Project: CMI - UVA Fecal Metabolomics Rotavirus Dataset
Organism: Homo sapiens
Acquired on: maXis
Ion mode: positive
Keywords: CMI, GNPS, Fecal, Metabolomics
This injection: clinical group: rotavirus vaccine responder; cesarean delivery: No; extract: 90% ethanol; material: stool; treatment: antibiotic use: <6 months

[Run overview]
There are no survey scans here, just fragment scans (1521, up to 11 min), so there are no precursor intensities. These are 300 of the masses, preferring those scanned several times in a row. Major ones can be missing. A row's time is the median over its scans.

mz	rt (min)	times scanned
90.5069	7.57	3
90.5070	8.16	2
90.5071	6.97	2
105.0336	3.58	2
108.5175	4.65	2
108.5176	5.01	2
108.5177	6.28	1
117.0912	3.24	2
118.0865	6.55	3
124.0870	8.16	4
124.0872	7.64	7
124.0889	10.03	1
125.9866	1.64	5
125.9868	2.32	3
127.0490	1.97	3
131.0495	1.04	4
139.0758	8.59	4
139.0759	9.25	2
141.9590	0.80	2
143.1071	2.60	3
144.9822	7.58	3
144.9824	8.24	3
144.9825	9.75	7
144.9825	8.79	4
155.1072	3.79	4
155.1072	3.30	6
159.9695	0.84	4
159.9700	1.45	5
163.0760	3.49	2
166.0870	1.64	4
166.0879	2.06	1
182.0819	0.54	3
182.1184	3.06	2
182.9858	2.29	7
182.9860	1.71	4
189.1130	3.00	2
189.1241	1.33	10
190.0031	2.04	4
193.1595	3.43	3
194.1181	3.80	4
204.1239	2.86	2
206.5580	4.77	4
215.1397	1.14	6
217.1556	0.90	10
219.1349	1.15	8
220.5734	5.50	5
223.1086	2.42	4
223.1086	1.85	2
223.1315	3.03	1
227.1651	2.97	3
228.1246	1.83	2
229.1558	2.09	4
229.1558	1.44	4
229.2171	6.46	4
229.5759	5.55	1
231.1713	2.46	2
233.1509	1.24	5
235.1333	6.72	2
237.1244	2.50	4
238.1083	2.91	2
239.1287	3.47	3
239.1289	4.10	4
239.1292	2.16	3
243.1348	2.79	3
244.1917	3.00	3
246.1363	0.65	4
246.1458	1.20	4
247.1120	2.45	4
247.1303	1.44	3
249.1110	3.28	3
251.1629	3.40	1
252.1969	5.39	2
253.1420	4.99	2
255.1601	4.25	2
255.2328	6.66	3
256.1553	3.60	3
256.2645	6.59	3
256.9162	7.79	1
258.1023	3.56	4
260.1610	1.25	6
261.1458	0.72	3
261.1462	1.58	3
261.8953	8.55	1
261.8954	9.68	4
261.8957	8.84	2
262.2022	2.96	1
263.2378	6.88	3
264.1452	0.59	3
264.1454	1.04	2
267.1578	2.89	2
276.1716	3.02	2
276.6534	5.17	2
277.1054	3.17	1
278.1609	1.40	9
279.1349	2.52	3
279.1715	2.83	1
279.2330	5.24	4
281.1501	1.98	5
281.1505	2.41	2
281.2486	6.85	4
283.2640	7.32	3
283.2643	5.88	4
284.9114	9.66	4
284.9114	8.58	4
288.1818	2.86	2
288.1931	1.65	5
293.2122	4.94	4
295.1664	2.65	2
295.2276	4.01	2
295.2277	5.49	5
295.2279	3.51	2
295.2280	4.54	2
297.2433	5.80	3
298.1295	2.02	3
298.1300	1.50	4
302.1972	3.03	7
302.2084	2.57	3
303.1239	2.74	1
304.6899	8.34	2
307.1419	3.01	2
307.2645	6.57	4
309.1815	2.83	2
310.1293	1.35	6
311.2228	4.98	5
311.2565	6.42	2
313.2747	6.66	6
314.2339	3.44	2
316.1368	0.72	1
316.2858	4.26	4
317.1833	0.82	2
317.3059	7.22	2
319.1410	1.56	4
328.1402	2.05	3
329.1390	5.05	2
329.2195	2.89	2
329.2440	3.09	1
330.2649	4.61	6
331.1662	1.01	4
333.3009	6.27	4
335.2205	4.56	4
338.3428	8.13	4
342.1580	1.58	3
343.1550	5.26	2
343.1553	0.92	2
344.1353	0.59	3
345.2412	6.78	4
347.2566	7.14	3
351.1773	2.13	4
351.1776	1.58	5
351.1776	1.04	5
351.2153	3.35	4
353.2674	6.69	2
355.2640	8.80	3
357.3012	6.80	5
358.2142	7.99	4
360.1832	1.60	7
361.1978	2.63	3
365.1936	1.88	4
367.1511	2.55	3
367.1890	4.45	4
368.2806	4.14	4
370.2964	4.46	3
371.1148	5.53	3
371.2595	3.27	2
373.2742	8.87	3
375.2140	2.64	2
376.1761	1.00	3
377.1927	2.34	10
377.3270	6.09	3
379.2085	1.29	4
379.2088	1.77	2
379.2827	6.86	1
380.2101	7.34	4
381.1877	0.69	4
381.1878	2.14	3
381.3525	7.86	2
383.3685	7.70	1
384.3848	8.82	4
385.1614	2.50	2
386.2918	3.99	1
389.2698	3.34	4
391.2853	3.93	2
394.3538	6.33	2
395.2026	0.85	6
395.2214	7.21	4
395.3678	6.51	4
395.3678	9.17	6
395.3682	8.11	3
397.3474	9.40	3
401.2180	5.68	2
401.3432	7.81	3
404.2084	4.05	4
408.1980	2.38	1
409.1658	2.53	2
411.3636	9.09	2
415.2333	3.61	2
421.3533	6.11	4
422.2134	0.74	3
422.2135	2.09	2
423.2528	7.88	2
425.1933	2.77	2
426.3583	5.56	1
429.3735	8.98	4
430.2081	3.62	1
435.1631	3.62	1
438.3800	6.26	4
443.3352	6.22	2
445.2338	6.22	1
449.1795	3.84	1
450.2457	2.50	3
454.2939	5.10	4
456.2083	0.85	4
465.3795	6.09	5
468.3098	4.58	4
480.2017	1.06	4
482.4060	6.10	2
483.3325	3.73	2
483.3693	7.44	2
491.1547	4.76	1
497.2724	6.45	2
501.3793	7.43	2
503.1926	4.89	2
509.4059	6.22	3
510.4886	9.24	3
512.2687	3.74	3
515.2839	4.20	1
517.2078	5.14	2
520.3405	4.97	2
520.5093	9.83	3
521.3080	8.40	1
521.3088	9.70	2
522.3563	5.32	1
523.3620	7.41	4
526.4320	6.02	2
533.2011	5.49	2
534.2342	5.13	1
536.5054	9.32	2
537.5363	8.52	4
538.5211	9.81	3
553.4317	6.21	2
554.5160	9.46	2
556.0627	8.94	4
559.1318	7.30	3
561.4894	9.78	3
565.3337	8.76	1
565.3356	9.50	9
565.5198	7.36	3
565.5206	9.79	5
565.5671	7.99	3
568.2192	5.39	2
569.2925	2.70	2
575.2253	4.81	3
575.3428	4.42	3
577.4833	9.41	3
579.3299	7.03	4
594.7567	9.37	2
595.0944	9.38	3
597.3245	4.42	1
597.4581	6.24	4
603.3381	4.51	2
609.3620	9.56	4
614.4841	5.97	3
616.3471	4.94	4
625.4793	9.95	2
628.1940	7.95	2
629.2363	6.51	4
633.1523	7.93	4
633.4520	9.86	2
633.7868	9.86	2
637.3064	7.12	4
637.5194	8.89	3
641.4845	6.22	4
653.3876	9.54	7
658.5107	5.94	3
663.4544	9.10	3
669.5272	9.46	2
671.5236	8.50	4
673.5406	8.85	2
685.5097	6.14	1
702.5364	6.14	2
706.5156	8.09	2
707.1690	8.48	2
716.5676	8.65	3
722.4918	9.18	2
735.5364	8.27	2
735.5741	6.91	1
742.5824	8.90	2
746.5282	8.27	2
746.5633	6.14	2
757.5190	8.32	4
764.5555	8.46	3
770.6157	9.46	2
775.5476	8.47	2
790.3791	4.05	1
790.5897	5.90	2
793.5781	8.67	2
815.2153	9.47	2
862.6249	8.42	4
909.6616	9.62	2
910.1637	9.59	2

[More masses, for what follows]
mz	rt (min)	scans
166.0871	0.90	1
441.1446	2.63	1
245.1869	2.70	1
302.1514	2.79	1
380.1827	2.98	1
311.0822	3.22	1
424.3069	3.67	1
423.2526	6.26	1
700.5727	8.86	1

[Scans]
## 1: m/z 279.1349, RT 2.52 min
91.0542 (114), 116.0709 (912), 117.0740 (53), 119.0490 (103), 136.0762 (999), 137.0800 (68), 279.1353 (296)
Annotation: [M+H]+ of tyrosyl-proline (C14H18N2O4); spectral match. NC(Cc1ccc(O)cc1)C(=O)N1CCCC1C(=O)O. Compound class: Organic acids and derivatives > Carboxylic acids and derivatives.
Fragment ions: 91.0542 C7H7+ benzyl/tropylium; 116.0709 C5H10NO2+ (*N1CCCC1C(=O)O); 119.0490 C8H7O+ (loss of C6H12N2O3); 136.0762 C8H10NO+ tyrosine immonium; 279.1353 C14H19N2O4+ (precursor)

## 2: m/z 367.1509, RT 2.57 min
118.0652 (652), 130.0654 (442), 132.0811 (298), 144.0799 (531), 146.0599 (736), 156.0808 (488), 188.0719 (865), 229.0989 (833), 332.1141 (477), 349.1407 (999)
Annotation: Likely 1-beta-D-Glucopyranosyl-L-tryptophan, NC(Cc1cn(C2OC(CO)C(O)C(O)C2O)c2ccccc12)C(=O)O or a close isomer (C17H22N2O7, [M+H]+). Estimated probability 0.73.
Possible structures for C17H22N2O7 [M+H]+ (probability): 1-beta-D-Glucopyranosyl-L-tryptophan, NC(Cc1cn(C2OC(CO)C(O)C(O)C2O)c2ccccc12)C(=O)O: 0.10; Tryptophan 2-C-mannoside, NC(Cc1c(C2OC(CO)C(O)C(O)C2O)[nH]c2ccccc12)C(=O)O: 0.10; not listed: 0.80
Fragment ions: 118.0652 C8H8N+; 130.0654 C9H8N+; 132.0811 C9H10N+; 146.0599 C9H8NO+; 156.0808 C11H10N+; 332.1141 C17H18NO6+ (loss of H2O + NH3); 349.1407 C17H21N2O6+ (loss of H2O)

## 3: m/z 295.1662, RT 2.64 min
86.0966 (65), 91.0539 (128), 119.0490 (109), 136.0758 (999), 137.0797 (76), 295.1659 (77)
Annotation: Neutral formula C15H22N2O4 ([M+H]+); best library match H-Tyr-Leu-OH, SMILES CC(C)CC(NC(=O)C(N)Cc1ccc(O)cc1)C(=O)O. Could also be H-Tyr-Ile-OH (CCC(C)C(NC(=O)C(N)Cc1ccc(O)cc1)C(=O)O). Belongs to Carboxylic acids and derivatives.
Fragment ions: 86.0966 C5H12N+; 91.0539 C7H7+; 119.0490 C8H7O+ (loss of C7H16N2O3); 136.0758 C8H10NO+ (loss of C7H13NO3); 295.1659 C15H23N2O4+ (precursor)

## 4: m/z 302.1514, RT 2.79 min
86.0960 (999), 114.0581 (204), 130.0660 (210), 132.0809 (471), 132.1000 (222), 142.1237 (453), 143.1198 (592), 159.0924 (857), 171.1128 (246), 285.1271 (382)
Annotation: [M+H]+ of C16H19N3O3; a weak lead is trp-pro, NC(Cc1c[nH]c2ccccc12)C(=O)N1CCCC1C(=O)O or something close to it. Estimated probability 0.58.
Fragment ions: 86.0960 C5H12N+; 130.0660 C9H8N+ (loss of C7H12N2O3); 132.0809 C9H10N+ (loss of C7H10N2O3); 142.1237 C8H16NO+ (loss of C8H4N2O2); 159.0924 C10H11N2+ (loss of C6H9NO3); 171.1128 C8H15N2O2+ (loss of C8H5NO)

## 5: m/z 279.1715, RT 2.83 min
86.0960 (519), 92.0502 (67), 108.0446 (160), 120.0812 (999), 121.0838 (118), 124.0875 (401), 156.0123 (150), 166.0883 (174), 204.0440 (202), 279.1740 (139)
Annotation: [M+H]+ of C15H22N2O3; a weak lead is H-Ile-Phe, CCC(C)C(N)C(=O)NC(Cc1ccccc1)C(=O)O or something close to it. Estimated probability 0.55. Likely class: Carboxylic acids and derivatives.
Possible structures for C15H22N2O3 [M+H]+ (probability): H-Ile-Phe, CCC(C)C(N)C(=O)NC(Cc1ccccc1)C(=O)O: 0.26; H-Leu-Phe-OH, CC(C)CC(N)C(=O)NC(Cc1ccccc1)C(=O)O: 0.07; not listed: 0.67
Fragment ions: 86.0960 C5H12N+ (loss of C10H11NO3); 92.0502 C6H6N+ (loss of C9H17NO3); 108.0446 C6H6NO+ (loss of C9H17NO2); 120.0812 C8H10N+ (loss of C7H13NO3); 279.1740 C15H23N2O3+ (precursor)

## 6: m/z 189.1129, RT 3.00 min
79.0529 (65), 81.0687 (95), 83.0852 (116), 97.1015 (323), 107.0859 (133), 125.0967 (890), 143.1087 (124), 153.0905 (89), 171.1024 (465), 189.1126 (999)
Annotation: C9H16O4, seen as [M+H]+. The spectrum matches Azelaic acid, O=C(O)CCCCCCCC(=O)O (MSI level 2). In shorthand, FA 9:1;O2. A positional isomer or stereoisomer could give the same spectrum. Class: Lipids and lipid-like molecules > Fatty Acyls.
Fragment ions: 83.0852 C6H11+ (loss of C3H6O4); 97.1015 C7H13+ (loss of C2H4O4); 107.0859 C8H11+; 125.0967 C8H13O+ (loss of CH2O2 + H2O); 153.0905 C9H13O2+ (loss of 2 H2O); 171.1024 C9H15O3+ (loss of H2O); 189.1126 C9H17O4+ (precursor)

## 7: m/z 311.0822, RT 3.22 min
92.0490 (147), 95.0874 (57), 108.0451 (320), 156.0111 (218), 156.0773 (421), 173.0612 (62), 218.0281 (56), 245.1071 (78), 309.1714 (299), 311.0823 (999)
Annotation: [M+H]+ of C12H14N4O4S; best candidate, uncertain: Sulfadimethoxine, COc1cc(NS(=O)(=O)c2ccc(N)cc2)nc(OC)n1. Estimated probability 0.58. Likely class: Benzene and substituted derivatives.
Possible structures for C12H14N4O4S [M+H]+ (probability): Sulfadimethoxine, COc1cc(NS(=O)(=O)c2ccc(N)cc2)nc(OC)n1: 0.58; Sulfadoxine, COc1ncnc(NS(=O)(=O)c2ccc(N)cc2)c1OC: 0.10; sulphamoprine, COc1cc(OC)nc(NS(=O)(=O)c2ccc(N)cc2)n1: 0.07; COc1cc(NS(=O)(=O)c2ccc(N)cc2)nc(CO)n1 (in silico): 0.03; not listed: 0.22
Fragment ions: 92.0490 C6H6N+; 108.0451 C6H6NO+; 156.0111 C6H6NO2S+ (loss of C6H9N3O2); 156.0773 C6H10N3O2+ (loss of C6H5NO2S); 218.0281 C11H8NO2S+ (loss of CH7N3O2); 311.0823 C12H15N4O4S+ (precursor)

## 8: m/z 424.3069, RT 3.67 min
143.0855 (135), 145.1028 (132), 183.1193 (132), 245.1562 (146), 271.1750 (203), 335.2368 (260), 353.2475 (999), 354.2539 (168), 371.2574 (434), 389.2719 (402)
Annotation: Likely 7-Ketodeoxycholic acid, CC(CCC(=O)O)C1CCC2C3C(=O)CC4CC(O)CCC4(C)C3CC(O)C12C or a close isomer (C24H38O5, [M+NH4]+). Estimated probability 0.81. Likely class: Steroids and steroid derivatives.
Possible structures for C24H38O5 [M+NH4]+ (probability): 7-Ketodeoxycholic acid, CC(CCC(=O)O)C1CCC2C3C(=O)CC4CC(O)CCC4(C)C3CC(O)C12C: 0.45; not listed: 0.55
Fragment ions: 143.0855 C11H11+; 335.2368 C24H31O+; 353.2475 C24H33O2+; 371.2574 C24H35O3+ (loss of 2 H2O + NH3)

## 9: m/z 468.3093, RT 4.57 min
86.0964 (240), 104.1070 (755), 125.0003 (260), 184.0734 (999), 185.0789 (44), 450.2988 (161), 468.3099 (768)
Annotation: [M+H]+ of LPC 14:0, C22H46NO7P (rule-based lipid annotation).
Fragment ions: 86.0964 C5H12N+; 104.1070 C5H14NO+; 125.0003 C2H6O4P+; 184.0734 C5H15NO4P+; 450.2988 C22H45NO6P+ (loss of H2O); 468.3099 C22H47NO7P+ (precursor)

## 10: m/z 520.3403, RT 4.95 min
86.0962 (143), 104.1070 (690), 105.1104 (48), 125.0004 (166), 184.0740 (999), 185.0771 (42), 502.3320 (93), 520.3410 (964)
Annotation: LPC 18:2, C26H50NO7P, [M+H]+; lysophosphatidylcholine by its class-specific fragments. The chain is known only by its carbons and double bonds.
Fragment ions: 86.0962 C5H12N+; 104.1070 C5H14NO+; 125.0004 C2H6O4P+; 184.0740 C5H15NO4P+; 502.3320 C26H49NO6P+ (loss of H2O); 520.3410 C26H51NO7P+ (precursor)

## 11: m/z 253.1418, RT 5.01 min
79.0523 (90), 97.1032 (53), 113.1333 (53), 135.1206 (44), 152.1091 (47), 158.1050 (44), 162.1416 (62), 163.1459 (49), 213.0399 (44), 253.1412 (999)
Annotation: [M+Na]+ of C12H22O4; a weak lead is Dodecanedioic acid, O=C(O)CCCCCCCCCCC(=O)O or something close to it.

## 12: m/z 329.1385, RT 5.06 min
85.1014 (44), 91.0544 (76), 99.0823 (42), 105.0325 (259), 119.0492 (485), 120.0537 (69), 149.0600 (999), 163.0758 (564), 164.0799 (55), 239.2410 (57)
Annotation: [M+H]+ of C19H20O5; best candidate, uncertain: 2-(2-benzoyloxyethoxy)ethyl 4-methylbenzoate, Cc1ccc(C(=O)OCCOCCOC(=O)c2ccccc2)cc1. Estimated probability 0.58. Likely class: Benzene and substituted derivatives.
Possible structures for C19H20O5 [M+H]+ (probability): 2-(2-benzoyloxyethoxy)ethyl 4-methylbenzoate, Cc1ccc(C(=O)OCCOCCOC(=O)c2ccccc2)cc1: 0.58; not listed: 0.42
Fragment ions: 85.1014 C6H13+; 91.0544 C7H7+; 119.0492 C8H7O+; 149.0600 C9H9O2+ (loss of C10H12O3); 163.0758 C10H11O2+ (loss of C9H10O3)

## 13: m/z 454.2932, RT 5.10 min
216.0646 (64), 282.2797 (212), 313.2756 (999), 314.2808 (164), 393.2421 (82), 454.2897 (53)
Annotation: Level 3: LPE 16:0 | C21H44NO7P | [M+H]+. The spectrum gives chain length, not branching or attachment site.
Fragment ions: 282.2797 C18H36NO+ (loss of C3H9O6P); 313.2756 C19H37O3+ (loss of C2H8NO4P); 393.2421 C19H38O6P+ (loss of C2H7NO); 454.2897 C21H45NO7P+ (precursor)

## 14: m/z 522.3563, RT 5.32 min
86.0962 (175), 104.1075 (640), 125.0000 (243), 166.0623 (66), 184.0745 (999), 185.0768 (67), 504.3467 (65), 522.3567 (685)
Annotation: Lipid: LPC 18:1 (C26H52NO7P, [M+H]+). The chain is known only by its carbons and double bonds.
Fragment ions: 86.0962 C5H12N+; 104.1075 C5H14NO+; 125.0000 C2H6O4P+; 166.0623 C5H13NO3P+; 184.0745 C5H15NO4P+; 504.3467 C26H51NO6P+ (loss of H2O); 522.3567 C26H53NO7P+ (precursor)

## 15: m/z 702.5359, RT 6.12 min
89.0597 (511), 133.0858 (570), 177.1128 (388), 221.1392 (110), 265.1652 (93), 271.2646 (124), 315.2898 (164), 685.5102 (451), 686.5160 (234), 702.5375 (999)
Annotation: [M+NH4]+ of C35H72O12; a weak lead is CCCCCCCCCCCCCOCCOCCOCCOCCOCCOCCOCCOCCOCCOCCOCCO or something close to it. Estimated probability 0.52.
Possible structures for C35H72O12 [M+NH4]+ (probability): CCCCCCCCCCCCCOCCOCCOCCOCCOCCOCCOCCOCCOCCOCCOCCO: 0.41; CC(C)CCCCCCCCCCOCCOCCOCCOCCOCCOCCOCCOCCOCCOCCOCCO: 0.07; not listed: 0.52
Fragment ions: 89.0597 C4H9O2+; 133.0858 C6H13O3+; 177.1128 C8H17O4+; 221.1392 C10H21O5+; 265.1652 C12H25O6+; 271.2646 C17H35O2+; 315.2898 C19H39O3+; 685.5102 C35H73O12+ (loss of NH3); 702.5375 C35H76NO12+ (precursor)

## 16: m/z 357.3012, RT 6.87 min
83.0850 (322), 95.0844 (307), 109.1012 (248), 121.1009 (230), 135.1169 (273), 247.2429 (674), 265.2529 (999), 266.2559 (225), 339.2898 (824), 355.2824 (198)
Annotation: Tentative: MG 18:1 (C21H40O4, [M+H]+). Double-bond position and branching are not determined.
Fragment ions: 83.0850 C6H11+; 109.1012 C8H13+; 121.1009 C9H13+; 135.1169 C10H15+; 247.2429 C18H31+; 265.2529 C18H33O+ (loss of C3H8O3); 339.2898 C21H39O3+ (loss of H2O)

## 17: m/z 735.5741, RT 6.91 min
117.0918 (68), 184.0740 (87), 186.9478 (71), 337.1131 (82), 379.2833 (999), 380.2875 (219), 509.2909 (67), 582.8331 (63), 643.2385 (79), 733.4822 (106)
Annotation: Probably MG 18:1, C21H40O4, as [2M+Na]+. Another ion of the same compound would help confirm this. Estimated probability 0.76.
Fragment ions: 117.0918 C6H13O2+

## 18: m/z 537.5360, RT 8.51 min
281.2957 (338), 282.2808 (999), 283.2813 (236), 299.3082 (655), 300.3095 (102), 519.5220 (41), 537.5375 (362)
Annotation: [M+H]+ of C34H68N2O2; a weak lead is N-[2-(hexadecanoylamino)ethyl]hexadecanamide, CCCCCCCCCCCCCCCC(=O)NCCNC(=O)CCCCCCCCCCCCCCC or something close to it. Estimated probability 0.63. Likely class: Fatty Acyls. A better scan would help confirm this.
Fragment ions: 281.2957 C18H37N2+; 282.2808 C18H36NO+; 537.5375 C34H69N2O2+ (precursor)

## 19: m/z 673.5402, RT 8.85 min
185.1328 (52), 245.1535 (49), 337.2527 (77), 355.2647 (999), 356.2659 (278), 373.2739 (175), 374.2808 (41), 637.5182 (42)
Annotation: Likely CCCCCCCCC=CCCCCCCCC(=O)OC1CCC2(C)C(C1)CC(O)C1C2CC(O)C2(C)C(C(C)CCC(=O)O)CCC12 or a close isomer (C42H72O6, [M+H]+). Estimated probability 0.88. Likely class: Steroids and steroid derivatives.
Possible structures for C42H72O6 [M+H]+ (probability): CCCCCCCCC=CCCCCCCCC(=O)OC1CCC2(C)C(C1)CC(O)C1C2CC(O)C2(C)C(C(C)CCC(=O)O)CCC12: 0.11; not listed: 0.89
Fragment ions: 185.1328 C14H17+; 245.1535 C16H21O2+; 337.2527 C24H33O+; 355.2647 C24H35O2+; 373.2739 C24H37O3+; 637.5182 C42H69O4+ (loss of 2 H2O)

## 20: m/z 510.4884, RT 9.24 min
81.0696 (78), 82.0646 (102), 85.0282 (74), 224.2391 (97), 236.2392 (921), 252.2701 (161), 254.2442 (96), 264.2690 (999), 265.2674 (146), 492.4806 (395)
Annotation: Lipid: Cer 32:1;O2 (C32H63NO3, [M+H]+). Sum composition; the individual chains are not resolved.
Fragment ions: 81.0696 C6H9+; 82.0646 C5H8N+; 85.0282 C4H5O2+; 252.2701 C17H34N+; 264.2690 C18H34N+; 492.4806 C32H62NO2+ (loss of H2O)

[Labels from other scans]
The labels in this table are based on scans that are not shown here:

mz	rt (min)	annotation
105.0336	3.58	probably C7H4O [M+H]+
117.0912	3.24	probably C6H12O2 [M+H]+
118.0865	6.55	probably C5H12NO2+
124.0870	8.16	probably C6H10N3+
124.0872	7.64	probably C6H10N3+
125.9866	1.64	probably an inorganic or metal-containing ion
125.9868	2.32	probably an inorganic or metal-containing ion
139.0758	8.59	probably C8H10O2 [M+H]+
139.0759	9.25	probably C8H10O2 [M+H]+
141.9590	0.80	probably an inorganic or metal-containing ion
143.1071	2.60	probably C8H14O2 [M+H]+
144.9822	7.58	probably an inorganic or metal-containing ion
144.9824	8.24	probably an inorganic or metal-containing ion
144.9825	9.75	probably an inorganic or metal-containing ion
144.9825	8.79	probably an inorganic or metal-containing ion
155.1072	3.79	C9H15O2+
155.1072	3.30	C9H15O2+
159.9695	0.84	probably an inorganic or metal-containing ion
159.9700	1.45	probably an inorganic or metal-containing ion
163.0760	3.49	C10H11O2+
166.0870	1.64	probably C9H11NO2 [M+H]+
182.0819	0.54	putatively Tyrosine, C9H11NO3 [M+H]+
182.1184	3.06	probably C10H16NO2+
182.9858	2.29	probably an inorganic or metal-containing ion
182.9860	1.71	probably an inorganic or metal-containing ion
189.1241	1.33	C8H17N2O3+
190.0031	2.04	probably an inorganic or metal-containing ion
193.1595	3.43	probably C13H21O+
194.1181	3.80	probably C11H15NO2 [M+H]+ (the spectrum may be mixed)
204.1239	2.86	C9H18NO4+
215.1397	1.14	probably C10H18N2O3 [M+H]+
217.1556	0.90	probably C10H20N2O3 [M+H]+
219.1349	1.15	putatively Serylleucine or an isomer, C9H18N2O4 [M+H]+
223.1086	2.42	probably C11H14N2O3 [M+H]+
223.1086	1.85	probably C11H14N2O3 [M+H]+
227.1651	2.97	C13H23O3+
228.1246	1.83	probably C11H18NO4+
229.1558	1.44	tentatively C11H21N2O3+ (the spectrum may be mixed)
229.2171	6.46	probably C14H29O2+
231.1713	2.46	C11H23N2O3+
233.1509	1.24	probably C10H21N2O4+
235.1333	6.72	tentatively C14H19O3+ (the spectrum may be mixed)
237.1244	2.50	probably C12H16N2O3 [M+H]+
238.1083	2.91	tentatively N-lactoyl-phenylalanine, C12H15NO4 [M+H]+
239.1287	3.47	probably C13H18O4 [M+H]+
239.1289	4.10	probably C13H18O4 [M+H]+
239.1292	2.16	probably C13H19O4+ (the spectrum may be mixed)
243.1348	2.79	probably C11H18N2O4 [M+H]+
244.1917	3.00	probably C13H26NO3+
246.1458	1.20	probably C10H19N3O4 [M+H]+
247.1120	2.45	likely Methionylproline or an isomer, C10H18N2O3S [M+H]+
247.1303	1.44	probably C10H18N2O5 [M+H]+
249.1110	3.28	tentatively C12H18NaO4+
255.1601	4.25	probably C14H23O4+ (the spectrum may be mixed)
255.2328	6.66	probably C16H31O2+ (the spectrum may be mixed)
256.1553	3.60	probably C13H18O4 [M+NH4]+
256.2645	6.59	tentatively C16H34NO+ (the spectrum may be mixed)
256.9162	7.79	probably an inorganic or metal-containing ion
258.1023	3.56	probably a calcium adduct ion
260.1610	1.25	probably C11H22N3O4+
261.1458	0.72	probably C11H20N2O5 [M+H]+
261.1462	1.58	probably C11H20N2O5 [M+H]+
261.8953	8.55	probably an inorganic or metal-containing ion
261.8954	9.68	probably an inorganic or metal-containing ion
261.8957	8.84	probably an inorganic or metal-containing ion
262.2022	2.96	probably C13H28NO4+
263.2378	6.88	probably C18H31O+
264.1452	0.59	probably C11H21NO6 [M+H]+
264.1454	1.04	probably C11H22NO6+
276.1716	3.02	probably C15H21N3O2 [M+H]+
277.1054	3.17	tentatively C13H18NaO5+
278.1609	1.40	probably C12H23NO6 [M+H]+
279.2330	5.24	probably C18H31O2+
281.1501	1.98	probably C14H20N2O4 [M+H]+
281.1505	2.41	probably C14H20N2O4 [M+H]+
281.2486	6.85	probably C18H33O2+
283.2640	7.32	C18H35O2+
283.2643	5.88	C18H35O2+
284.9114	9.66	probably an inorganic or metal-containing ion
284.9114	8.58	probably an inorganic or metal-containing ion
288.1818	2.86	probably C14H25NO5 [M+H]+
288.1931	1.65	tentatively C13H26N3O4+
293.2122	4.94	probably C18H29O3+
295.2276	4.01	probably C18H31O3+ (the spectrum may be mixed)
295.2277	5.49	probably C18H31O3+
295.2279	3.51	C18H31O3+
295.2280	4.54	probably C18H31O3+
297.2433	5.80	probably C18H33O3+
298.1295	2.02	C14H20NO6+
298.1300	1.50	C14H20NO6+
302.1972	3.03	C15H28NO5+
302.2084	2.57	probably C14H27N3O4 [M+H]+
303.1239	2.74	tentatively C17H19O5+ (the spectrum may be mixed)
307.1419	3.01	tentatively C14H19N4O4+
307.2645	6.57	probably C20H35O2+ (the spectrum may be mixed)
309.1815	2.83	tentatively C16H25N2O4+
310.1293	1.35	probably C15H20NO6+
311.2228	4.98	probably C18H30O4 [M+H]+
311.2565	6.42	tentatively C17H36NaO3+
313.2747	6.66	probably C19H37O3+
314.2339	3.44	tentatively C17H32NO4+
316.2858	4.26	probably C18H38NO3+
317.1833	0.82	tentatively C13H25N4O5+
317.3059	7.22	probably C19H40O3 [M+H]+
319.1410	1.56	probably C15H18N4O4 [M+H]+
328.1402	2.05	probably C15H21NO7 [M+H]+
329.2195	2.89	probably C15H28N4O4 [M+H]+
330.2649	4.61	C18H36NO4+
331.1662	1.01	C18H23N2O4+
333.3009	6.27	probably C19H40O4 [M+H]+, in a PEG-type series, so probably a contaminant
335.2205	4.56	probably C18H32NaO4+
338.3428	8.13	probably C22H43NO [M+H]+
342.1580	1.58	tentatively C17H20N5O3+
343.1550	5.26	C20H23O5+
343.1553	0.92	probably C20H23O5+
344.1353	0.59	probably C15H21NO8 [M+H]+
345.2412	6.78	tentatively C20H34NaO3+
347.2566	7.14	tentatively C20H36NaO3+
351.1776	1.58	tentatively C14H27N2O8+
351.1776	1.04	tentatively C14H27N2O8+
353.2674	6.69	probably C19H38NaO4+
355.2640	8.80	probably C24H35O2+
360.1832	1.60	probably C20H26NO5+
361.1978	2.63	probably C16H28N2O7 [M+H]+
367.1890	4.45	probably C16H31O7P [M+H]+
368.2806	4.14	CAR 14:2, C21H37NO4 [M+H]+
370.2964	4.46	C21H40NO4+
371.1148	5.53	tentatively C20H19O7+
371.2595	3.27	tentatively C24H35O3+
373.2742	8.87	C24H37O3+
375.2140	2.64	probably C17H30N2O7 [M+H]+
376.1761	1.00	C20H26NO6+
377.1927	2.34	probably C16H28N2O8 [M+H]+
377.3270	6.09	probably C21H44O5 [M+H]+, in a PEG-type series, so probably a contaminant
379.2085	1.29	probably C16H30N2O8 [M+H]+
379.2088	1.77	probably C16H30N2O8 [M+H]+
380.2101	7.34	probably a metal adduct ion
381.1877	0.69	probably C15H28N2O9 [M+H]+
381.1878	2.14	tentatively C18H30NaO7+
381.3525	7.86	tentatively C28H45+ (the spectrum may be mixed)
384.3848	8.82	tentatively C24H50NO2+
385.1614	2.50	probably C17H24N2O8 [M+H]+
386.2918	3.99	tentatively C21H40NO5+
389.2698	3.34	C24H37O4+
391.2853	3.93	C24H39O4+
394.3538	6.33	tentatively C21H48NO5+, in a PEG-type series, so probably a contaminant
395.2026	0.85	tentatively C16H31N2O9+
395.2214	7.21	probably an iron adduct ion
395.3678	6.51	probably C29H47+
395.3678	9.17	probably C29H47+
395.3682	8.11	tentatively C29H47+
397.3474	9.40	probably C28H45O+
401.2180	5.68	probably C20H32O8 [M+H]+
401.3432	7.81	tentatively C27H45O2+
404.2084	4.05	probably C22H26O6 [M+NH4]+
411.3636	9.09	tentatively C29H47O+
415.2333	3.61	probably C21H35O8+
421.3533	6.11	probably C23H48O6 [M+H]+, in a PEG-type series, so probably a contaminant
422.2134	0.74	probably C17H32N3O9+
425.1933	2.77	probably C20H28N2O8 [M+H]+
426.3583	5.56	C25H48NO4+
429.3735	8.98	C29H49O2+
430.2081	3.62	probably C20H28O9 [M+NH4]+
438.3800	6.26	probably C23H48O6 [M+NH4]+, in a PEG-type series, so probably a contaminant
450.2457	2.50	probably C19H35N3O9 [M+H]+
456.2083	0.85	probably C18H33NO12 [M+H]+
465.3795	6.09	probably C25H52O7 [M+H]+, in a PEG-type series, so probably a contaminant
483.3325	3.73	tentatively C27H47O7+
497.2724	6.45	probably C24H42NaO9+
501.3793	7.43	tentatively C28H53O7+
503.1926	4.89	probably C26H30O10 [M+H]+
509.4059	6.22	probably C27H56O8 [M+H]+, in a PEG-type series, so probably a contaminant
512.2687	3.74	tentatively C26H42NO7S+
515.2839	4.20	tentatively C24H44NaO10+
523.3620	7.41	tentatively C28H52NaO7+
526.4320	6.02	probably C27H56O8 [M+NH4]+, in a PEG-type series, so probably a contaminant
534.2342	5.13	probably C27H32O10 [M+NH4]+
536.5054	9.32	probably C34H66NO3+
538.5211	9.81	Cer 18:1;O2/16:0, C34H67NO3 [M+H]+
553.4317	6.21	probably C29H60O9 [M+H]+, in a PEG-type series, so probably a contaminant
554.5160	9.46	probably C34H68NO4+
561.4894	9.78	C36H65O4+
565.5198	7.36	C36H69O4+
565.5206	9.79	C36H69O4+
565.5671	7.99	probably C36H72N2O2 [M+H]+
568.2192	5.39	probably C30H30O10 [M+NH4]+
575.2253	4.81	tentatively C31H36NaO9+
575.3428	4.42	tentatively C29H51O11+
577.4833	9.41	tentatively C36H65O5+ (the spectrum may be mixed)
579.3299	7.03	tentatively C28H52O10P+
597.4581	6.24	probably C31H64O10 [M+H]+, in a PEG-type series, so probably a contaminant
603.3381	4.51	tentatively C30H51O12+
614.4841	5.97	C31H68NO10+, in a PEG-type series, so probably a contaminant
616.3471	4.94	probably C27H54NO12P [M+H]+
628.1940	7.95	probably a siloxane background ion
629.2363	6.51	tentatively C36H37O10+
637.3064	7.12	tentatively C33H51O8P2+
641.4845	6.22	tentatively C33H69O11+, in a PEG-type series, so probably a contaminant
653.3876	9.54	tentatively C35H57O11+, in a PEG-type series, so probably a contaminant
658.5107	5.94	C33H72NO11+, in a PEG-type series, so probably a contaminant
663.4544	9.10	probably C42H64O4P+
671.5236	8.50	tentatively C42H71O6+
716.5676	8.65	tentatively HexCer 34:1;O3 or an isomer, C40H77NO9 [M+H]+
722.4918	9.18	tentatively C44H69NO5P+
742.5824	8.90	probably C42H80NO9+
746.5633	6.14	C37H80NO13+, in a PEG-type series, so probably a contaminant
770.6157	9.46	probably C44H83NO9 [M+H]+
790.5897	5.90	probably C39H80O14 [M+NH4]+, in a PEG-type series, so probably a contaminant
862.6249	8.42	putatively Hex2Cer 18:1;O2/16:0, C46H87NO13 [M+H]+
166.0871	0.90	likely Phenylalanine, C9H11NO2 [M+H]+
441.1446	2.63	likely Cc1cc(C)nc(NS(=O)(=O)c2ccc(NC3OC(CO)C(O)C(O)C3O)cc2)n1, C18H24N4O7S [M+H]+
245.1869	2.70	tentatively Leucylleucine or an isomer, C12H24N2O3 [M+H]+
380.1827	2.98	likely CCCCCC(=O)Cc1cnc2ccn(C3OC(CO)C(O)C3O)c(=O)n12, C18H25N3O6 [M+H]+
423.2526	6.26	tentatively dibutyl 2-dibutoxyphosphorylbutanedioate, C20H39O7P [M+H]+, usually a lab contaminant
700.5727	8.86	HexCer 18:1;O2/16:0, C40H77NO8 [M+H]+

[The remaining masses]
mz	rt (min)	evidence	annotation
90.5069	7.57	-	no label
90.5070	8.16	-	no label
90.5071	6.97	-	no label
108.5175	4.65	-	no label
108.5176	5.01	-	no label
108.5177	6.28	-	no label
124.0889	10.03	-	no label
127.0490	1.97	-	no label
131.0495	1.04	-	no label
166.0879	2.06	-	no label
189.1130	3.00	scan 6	putatively Azelaic acid, C9H16O4 [M+H]+
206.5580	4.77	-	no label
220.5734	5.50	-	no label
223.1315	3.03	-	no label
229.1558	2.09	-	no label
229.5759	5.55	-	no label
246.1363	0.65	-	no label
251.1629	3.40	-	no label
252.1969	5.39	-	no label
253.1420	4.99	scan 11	tentatively Dodecanedioic acid or an isomer, C12H22O4 [M+Na]+
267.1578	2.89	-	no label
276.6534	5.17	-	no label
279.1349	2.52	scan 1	putatively tyrosyl-proline, C14H18N2O4 [M+H]+
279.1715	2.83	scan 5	tentatively H-Ile-Phe or an isomer, C15H22N2O3 [M+H]+
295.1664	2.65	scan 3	putatively H-Tyr-Leu-OH or an isomer, C15H22N2O4 [M+H]+
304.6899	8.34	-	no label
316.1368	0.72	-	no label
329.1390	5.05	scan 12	tentatively 2-(2-benzoyloxyethoxy)ethyl 4-methylbenzoate, C19H20O5 [M+H]+, usually a lab contaminant
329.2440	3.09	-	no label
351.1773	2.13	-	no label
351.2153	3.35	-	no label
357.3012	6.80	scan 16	tentatively MG 18:1 or an isomer, C21H40O4 [M+H]+
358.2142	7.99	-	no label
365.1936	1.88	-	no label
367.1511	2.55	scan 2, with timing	likely 1-beta-D-Glucopyranosyl-L-tryptophan or an isomer, C17H22N2O7 [M+H]+, though it may just be [M+H-H2O]+ of the molecule that gives 385.1614 (C17H24N2O8)
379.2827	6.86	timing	probably [M+Na]+ of the molecule that gives 735.5741 (likely MG 18:1)
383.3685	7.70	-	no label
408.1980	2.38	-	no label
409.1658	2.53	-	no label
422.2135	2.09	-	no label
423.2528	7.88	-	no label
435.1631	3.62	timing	probably [M+Na]+ of the molecule that gives 430.2081 (C20H28O9)
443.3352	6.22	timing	probably [M+Na]+ of the molecule that gives 438.3800 (C23H48O6), in a PEG-type series, so probably a contaminant
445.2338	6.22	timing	probably [M+Na]+ of the molecule that gives 423.2526 (tentatively dibutyl 2-dibutoxyphosphorylbutanedioate), usually a lab contaminant
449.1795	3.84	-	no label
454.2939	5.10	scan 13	LPE 16:0, C21H44NO7P [M+H]+
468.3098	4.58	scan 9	LPC 14:0, C22H46NO7P [M+H]+
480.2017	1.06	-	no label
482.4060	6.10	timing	probably [M+NH4]+ of the molecule that gives 465.3795 (C25H52O7), in a PEG-type series, so probably a contaminant
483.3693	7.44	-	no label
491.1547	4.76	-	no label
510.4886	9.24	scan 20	Cer 32:1;O2, C32H63NO3 [M+H]+
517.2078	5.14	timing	probably [M+H]+ of the molecule that gives 534.2342 (C27H32O10)
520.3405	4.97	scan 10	LPC 18:2, C26H50NO7P [M+H]+
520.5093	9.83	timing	probably [M+H-H2O]+ of the molecule that gives 538.5211 (Cer 18:1;O2/16:0)
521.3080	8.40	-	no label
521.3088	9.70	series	probably an ethoxylated polymer, one of a series with steps of C2H4O
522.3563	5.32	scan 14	LPC 18:1, C26H52NO7P [M+H]+
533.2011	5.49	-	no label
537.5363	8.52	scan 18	tentatively N-[2-(hexadecanoylamino)ethyl]hexadecanamide or an isomer, C34H68N2O2 [M+H]+, usually a lab contaminant
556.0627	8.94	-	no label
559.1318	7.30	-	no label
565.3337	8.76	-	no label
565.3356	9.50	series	probably an ethoxylated polymer, one of a series with steps of C2H4O
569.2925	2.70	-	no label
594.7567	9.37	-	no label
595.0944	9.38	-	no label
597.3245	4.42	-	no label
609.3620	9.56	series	probably an ethoxylated polymer, one of a series with steps of C2H4O
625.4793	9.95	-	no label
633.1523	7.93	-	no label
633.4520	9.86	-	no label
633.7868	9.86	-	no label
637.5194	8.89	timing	probably [M+H-2H2O]+ of the molecule that gives 673.5406 (C42H72O6)
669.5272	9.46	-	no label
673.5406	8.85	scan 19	likely CCCCCCCCC=CCCCCCCCC(=O)OC1CCC2(C)C(C1)CC(O)C1C2CC(O)C2(C)C(C(C)CCC(=O)O)CCC12 or an isomer, C42H72O6 [M+H]+
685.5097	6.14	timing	probably [M+H]+ of the molecule that gives 702.5364 (C35H72O12), usually a lab contaminant
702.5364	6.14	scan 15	tentatively CCCCCCCCCCCCCOCCOCCOCCOCCOCCOCCOCCOCCOCCOCCOCCO or an isomer, C35H72O12 [M+NH4]+, usually a lab contaminant
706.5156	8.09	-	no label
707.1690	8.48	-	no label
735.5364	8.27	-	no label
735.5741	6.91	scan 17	likely MG 18:1, C21H40O4 [2M+Na]+
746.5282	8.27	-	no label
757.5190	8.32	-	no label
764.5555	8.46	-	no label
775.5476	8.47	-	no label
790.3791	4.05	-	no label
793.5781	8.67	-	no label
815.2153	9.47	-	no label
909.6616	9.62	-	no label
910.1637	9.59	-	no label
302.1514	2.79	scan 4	tentatively trp-pro or an isomer, C16H19N3O3 [M+H]+
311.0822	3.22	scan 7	tentatively Sulfadimethoxine, C12H14N4O4S [M+H]+, often an added standard
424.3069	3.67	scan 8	likely 7-Ketodeoxycholic acid or an isomer, C24H38O5 [M+NH4]+

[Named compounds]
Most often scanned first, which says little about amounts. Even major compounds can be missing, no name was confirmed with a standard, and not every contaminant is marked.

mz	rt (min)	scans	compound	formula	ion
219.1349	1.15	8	putatively Serylleucine or an isomer	C9H18N2O4	[M+H]+
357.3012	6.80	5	tentatively MG 18:1 or an isomer	C21H40O4	[M+H]+
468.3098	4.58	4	LPC 14:0	C22H46NO7P	[M+H]+
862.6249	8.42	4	putatively Hex2Cer 18:1;O2/16:0	C46H87NO13	[M+H]+
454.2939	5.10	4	LPE 16:0	C21H44NO7P	[M+H]+
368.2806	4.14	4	CAR 14:2	C21H37NO4	[M+H]+
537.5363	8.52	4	tentatively N-[2-(hexadecanoylamino)ethyl]hexadecanamide or an isomer, usually a lab contaminant	C34H68N2O2	[M+H]+
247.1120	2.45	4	likely Methionylproline or an isomer	C10H18N2O3S	[M+H]+
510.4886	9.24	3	Cer 32:1;O2	C32H63NO3	[M+H]+
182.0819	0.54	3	putatively Tyrosine	C9H11NO3	[M+H]+
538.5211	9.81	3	Cer 18:1;O2/16:0	C34H67NO3	[M+H]+
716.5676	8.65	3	tentatively HexCer 34:1;O3 or an isomer	C40H77NO9	[M+H]+
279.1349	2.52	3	putatively tyrosyl-proline	C14H18N2O4	[M+H]+
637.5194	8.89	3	likely CCCCCCCCC=CCCCCCCCC(=O)OC1CCC2(C)C(C1)CC(O)C1C2CC(O)C2(C)C(C(C)CCC(=O)O)CCC12 or an isomer	C42H72O6	probably [M+H-2H2O]+
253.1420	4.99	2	tentatively Dodecanedioic acid or an isomer	C12H22O4	[M+Na]+
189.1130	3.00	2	putatively Azelaic acid	C9H16O4	[M+H]+
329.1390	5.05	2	tentatively 2-(2-benzoyloxyethoxy)ethyl 4-methylbenzoate, usually a lab contaminant	C19H20O5	[M+H]+
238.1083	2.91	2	tentatively N-lactoyl-phenylalanine	C12H15NO4	[M+H]+
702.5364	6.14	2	tentatively CCCCCCCCCCCCCOCCOCCOCCOCCOCCOCCOCCOCCOCCOCCOCCO or an isomer, usually a lab contaminant	C35H72O12	[M+NH4]+
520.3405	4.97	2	LPC 18:2	C26H50NO7P	[M+H]+
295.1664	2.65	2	putatively H-Tyr-Leu-OH or an isomer	C15H22N2O4	[M+H]+
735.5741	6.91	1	likely MG 18:1	C21H40O4	[2M+Na]+
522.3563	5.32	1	LPC 18:1	C26H52NO7P	[M+H]+
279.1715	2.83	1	tentatively H-Ile-Phe or an isomer	C15H22N2O3	[M+H]+
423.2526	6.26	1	tentatively dibutyl 2-dibutoxyphosphorylbutanedioate, usually a lab contaminant	C20H39O7P	[M+H]+
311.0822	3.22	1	tentatively Sulfadimethoxine, often an added standard	C12H14N4O4S	[M+H]+
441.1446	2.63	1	likely Cc1cc(C)nc(NS(=O)(=O)c2ccc(NC3OC(CO)C(O)C(O)C3O)cc2)n1	C18H24N4O7S	[M+H]+
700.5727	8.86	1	HexCer 18:1;O2/16:0	C40H77NO8	[M+H]+
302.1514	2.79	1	tentatively trp-pro or an isomer	C16H19N3O3	[M+H]+
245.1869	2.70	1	tentatively Leucylleucine or an isomer	C12H24N2O3	[M+H]+
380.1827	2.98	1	likely CCCCCC(=O)Cc1cnc2ccn(C3OC(CO)C(O)C3O)c(=O)n12	C18H25N3O6	[M+H]+
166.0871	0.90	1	likely Phenylalanine	C9H11NO2	[M+H]+
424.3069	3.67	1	likely 7-Ketodeoxycholic acid or an isomer	C24H38O5	[M+NH4]+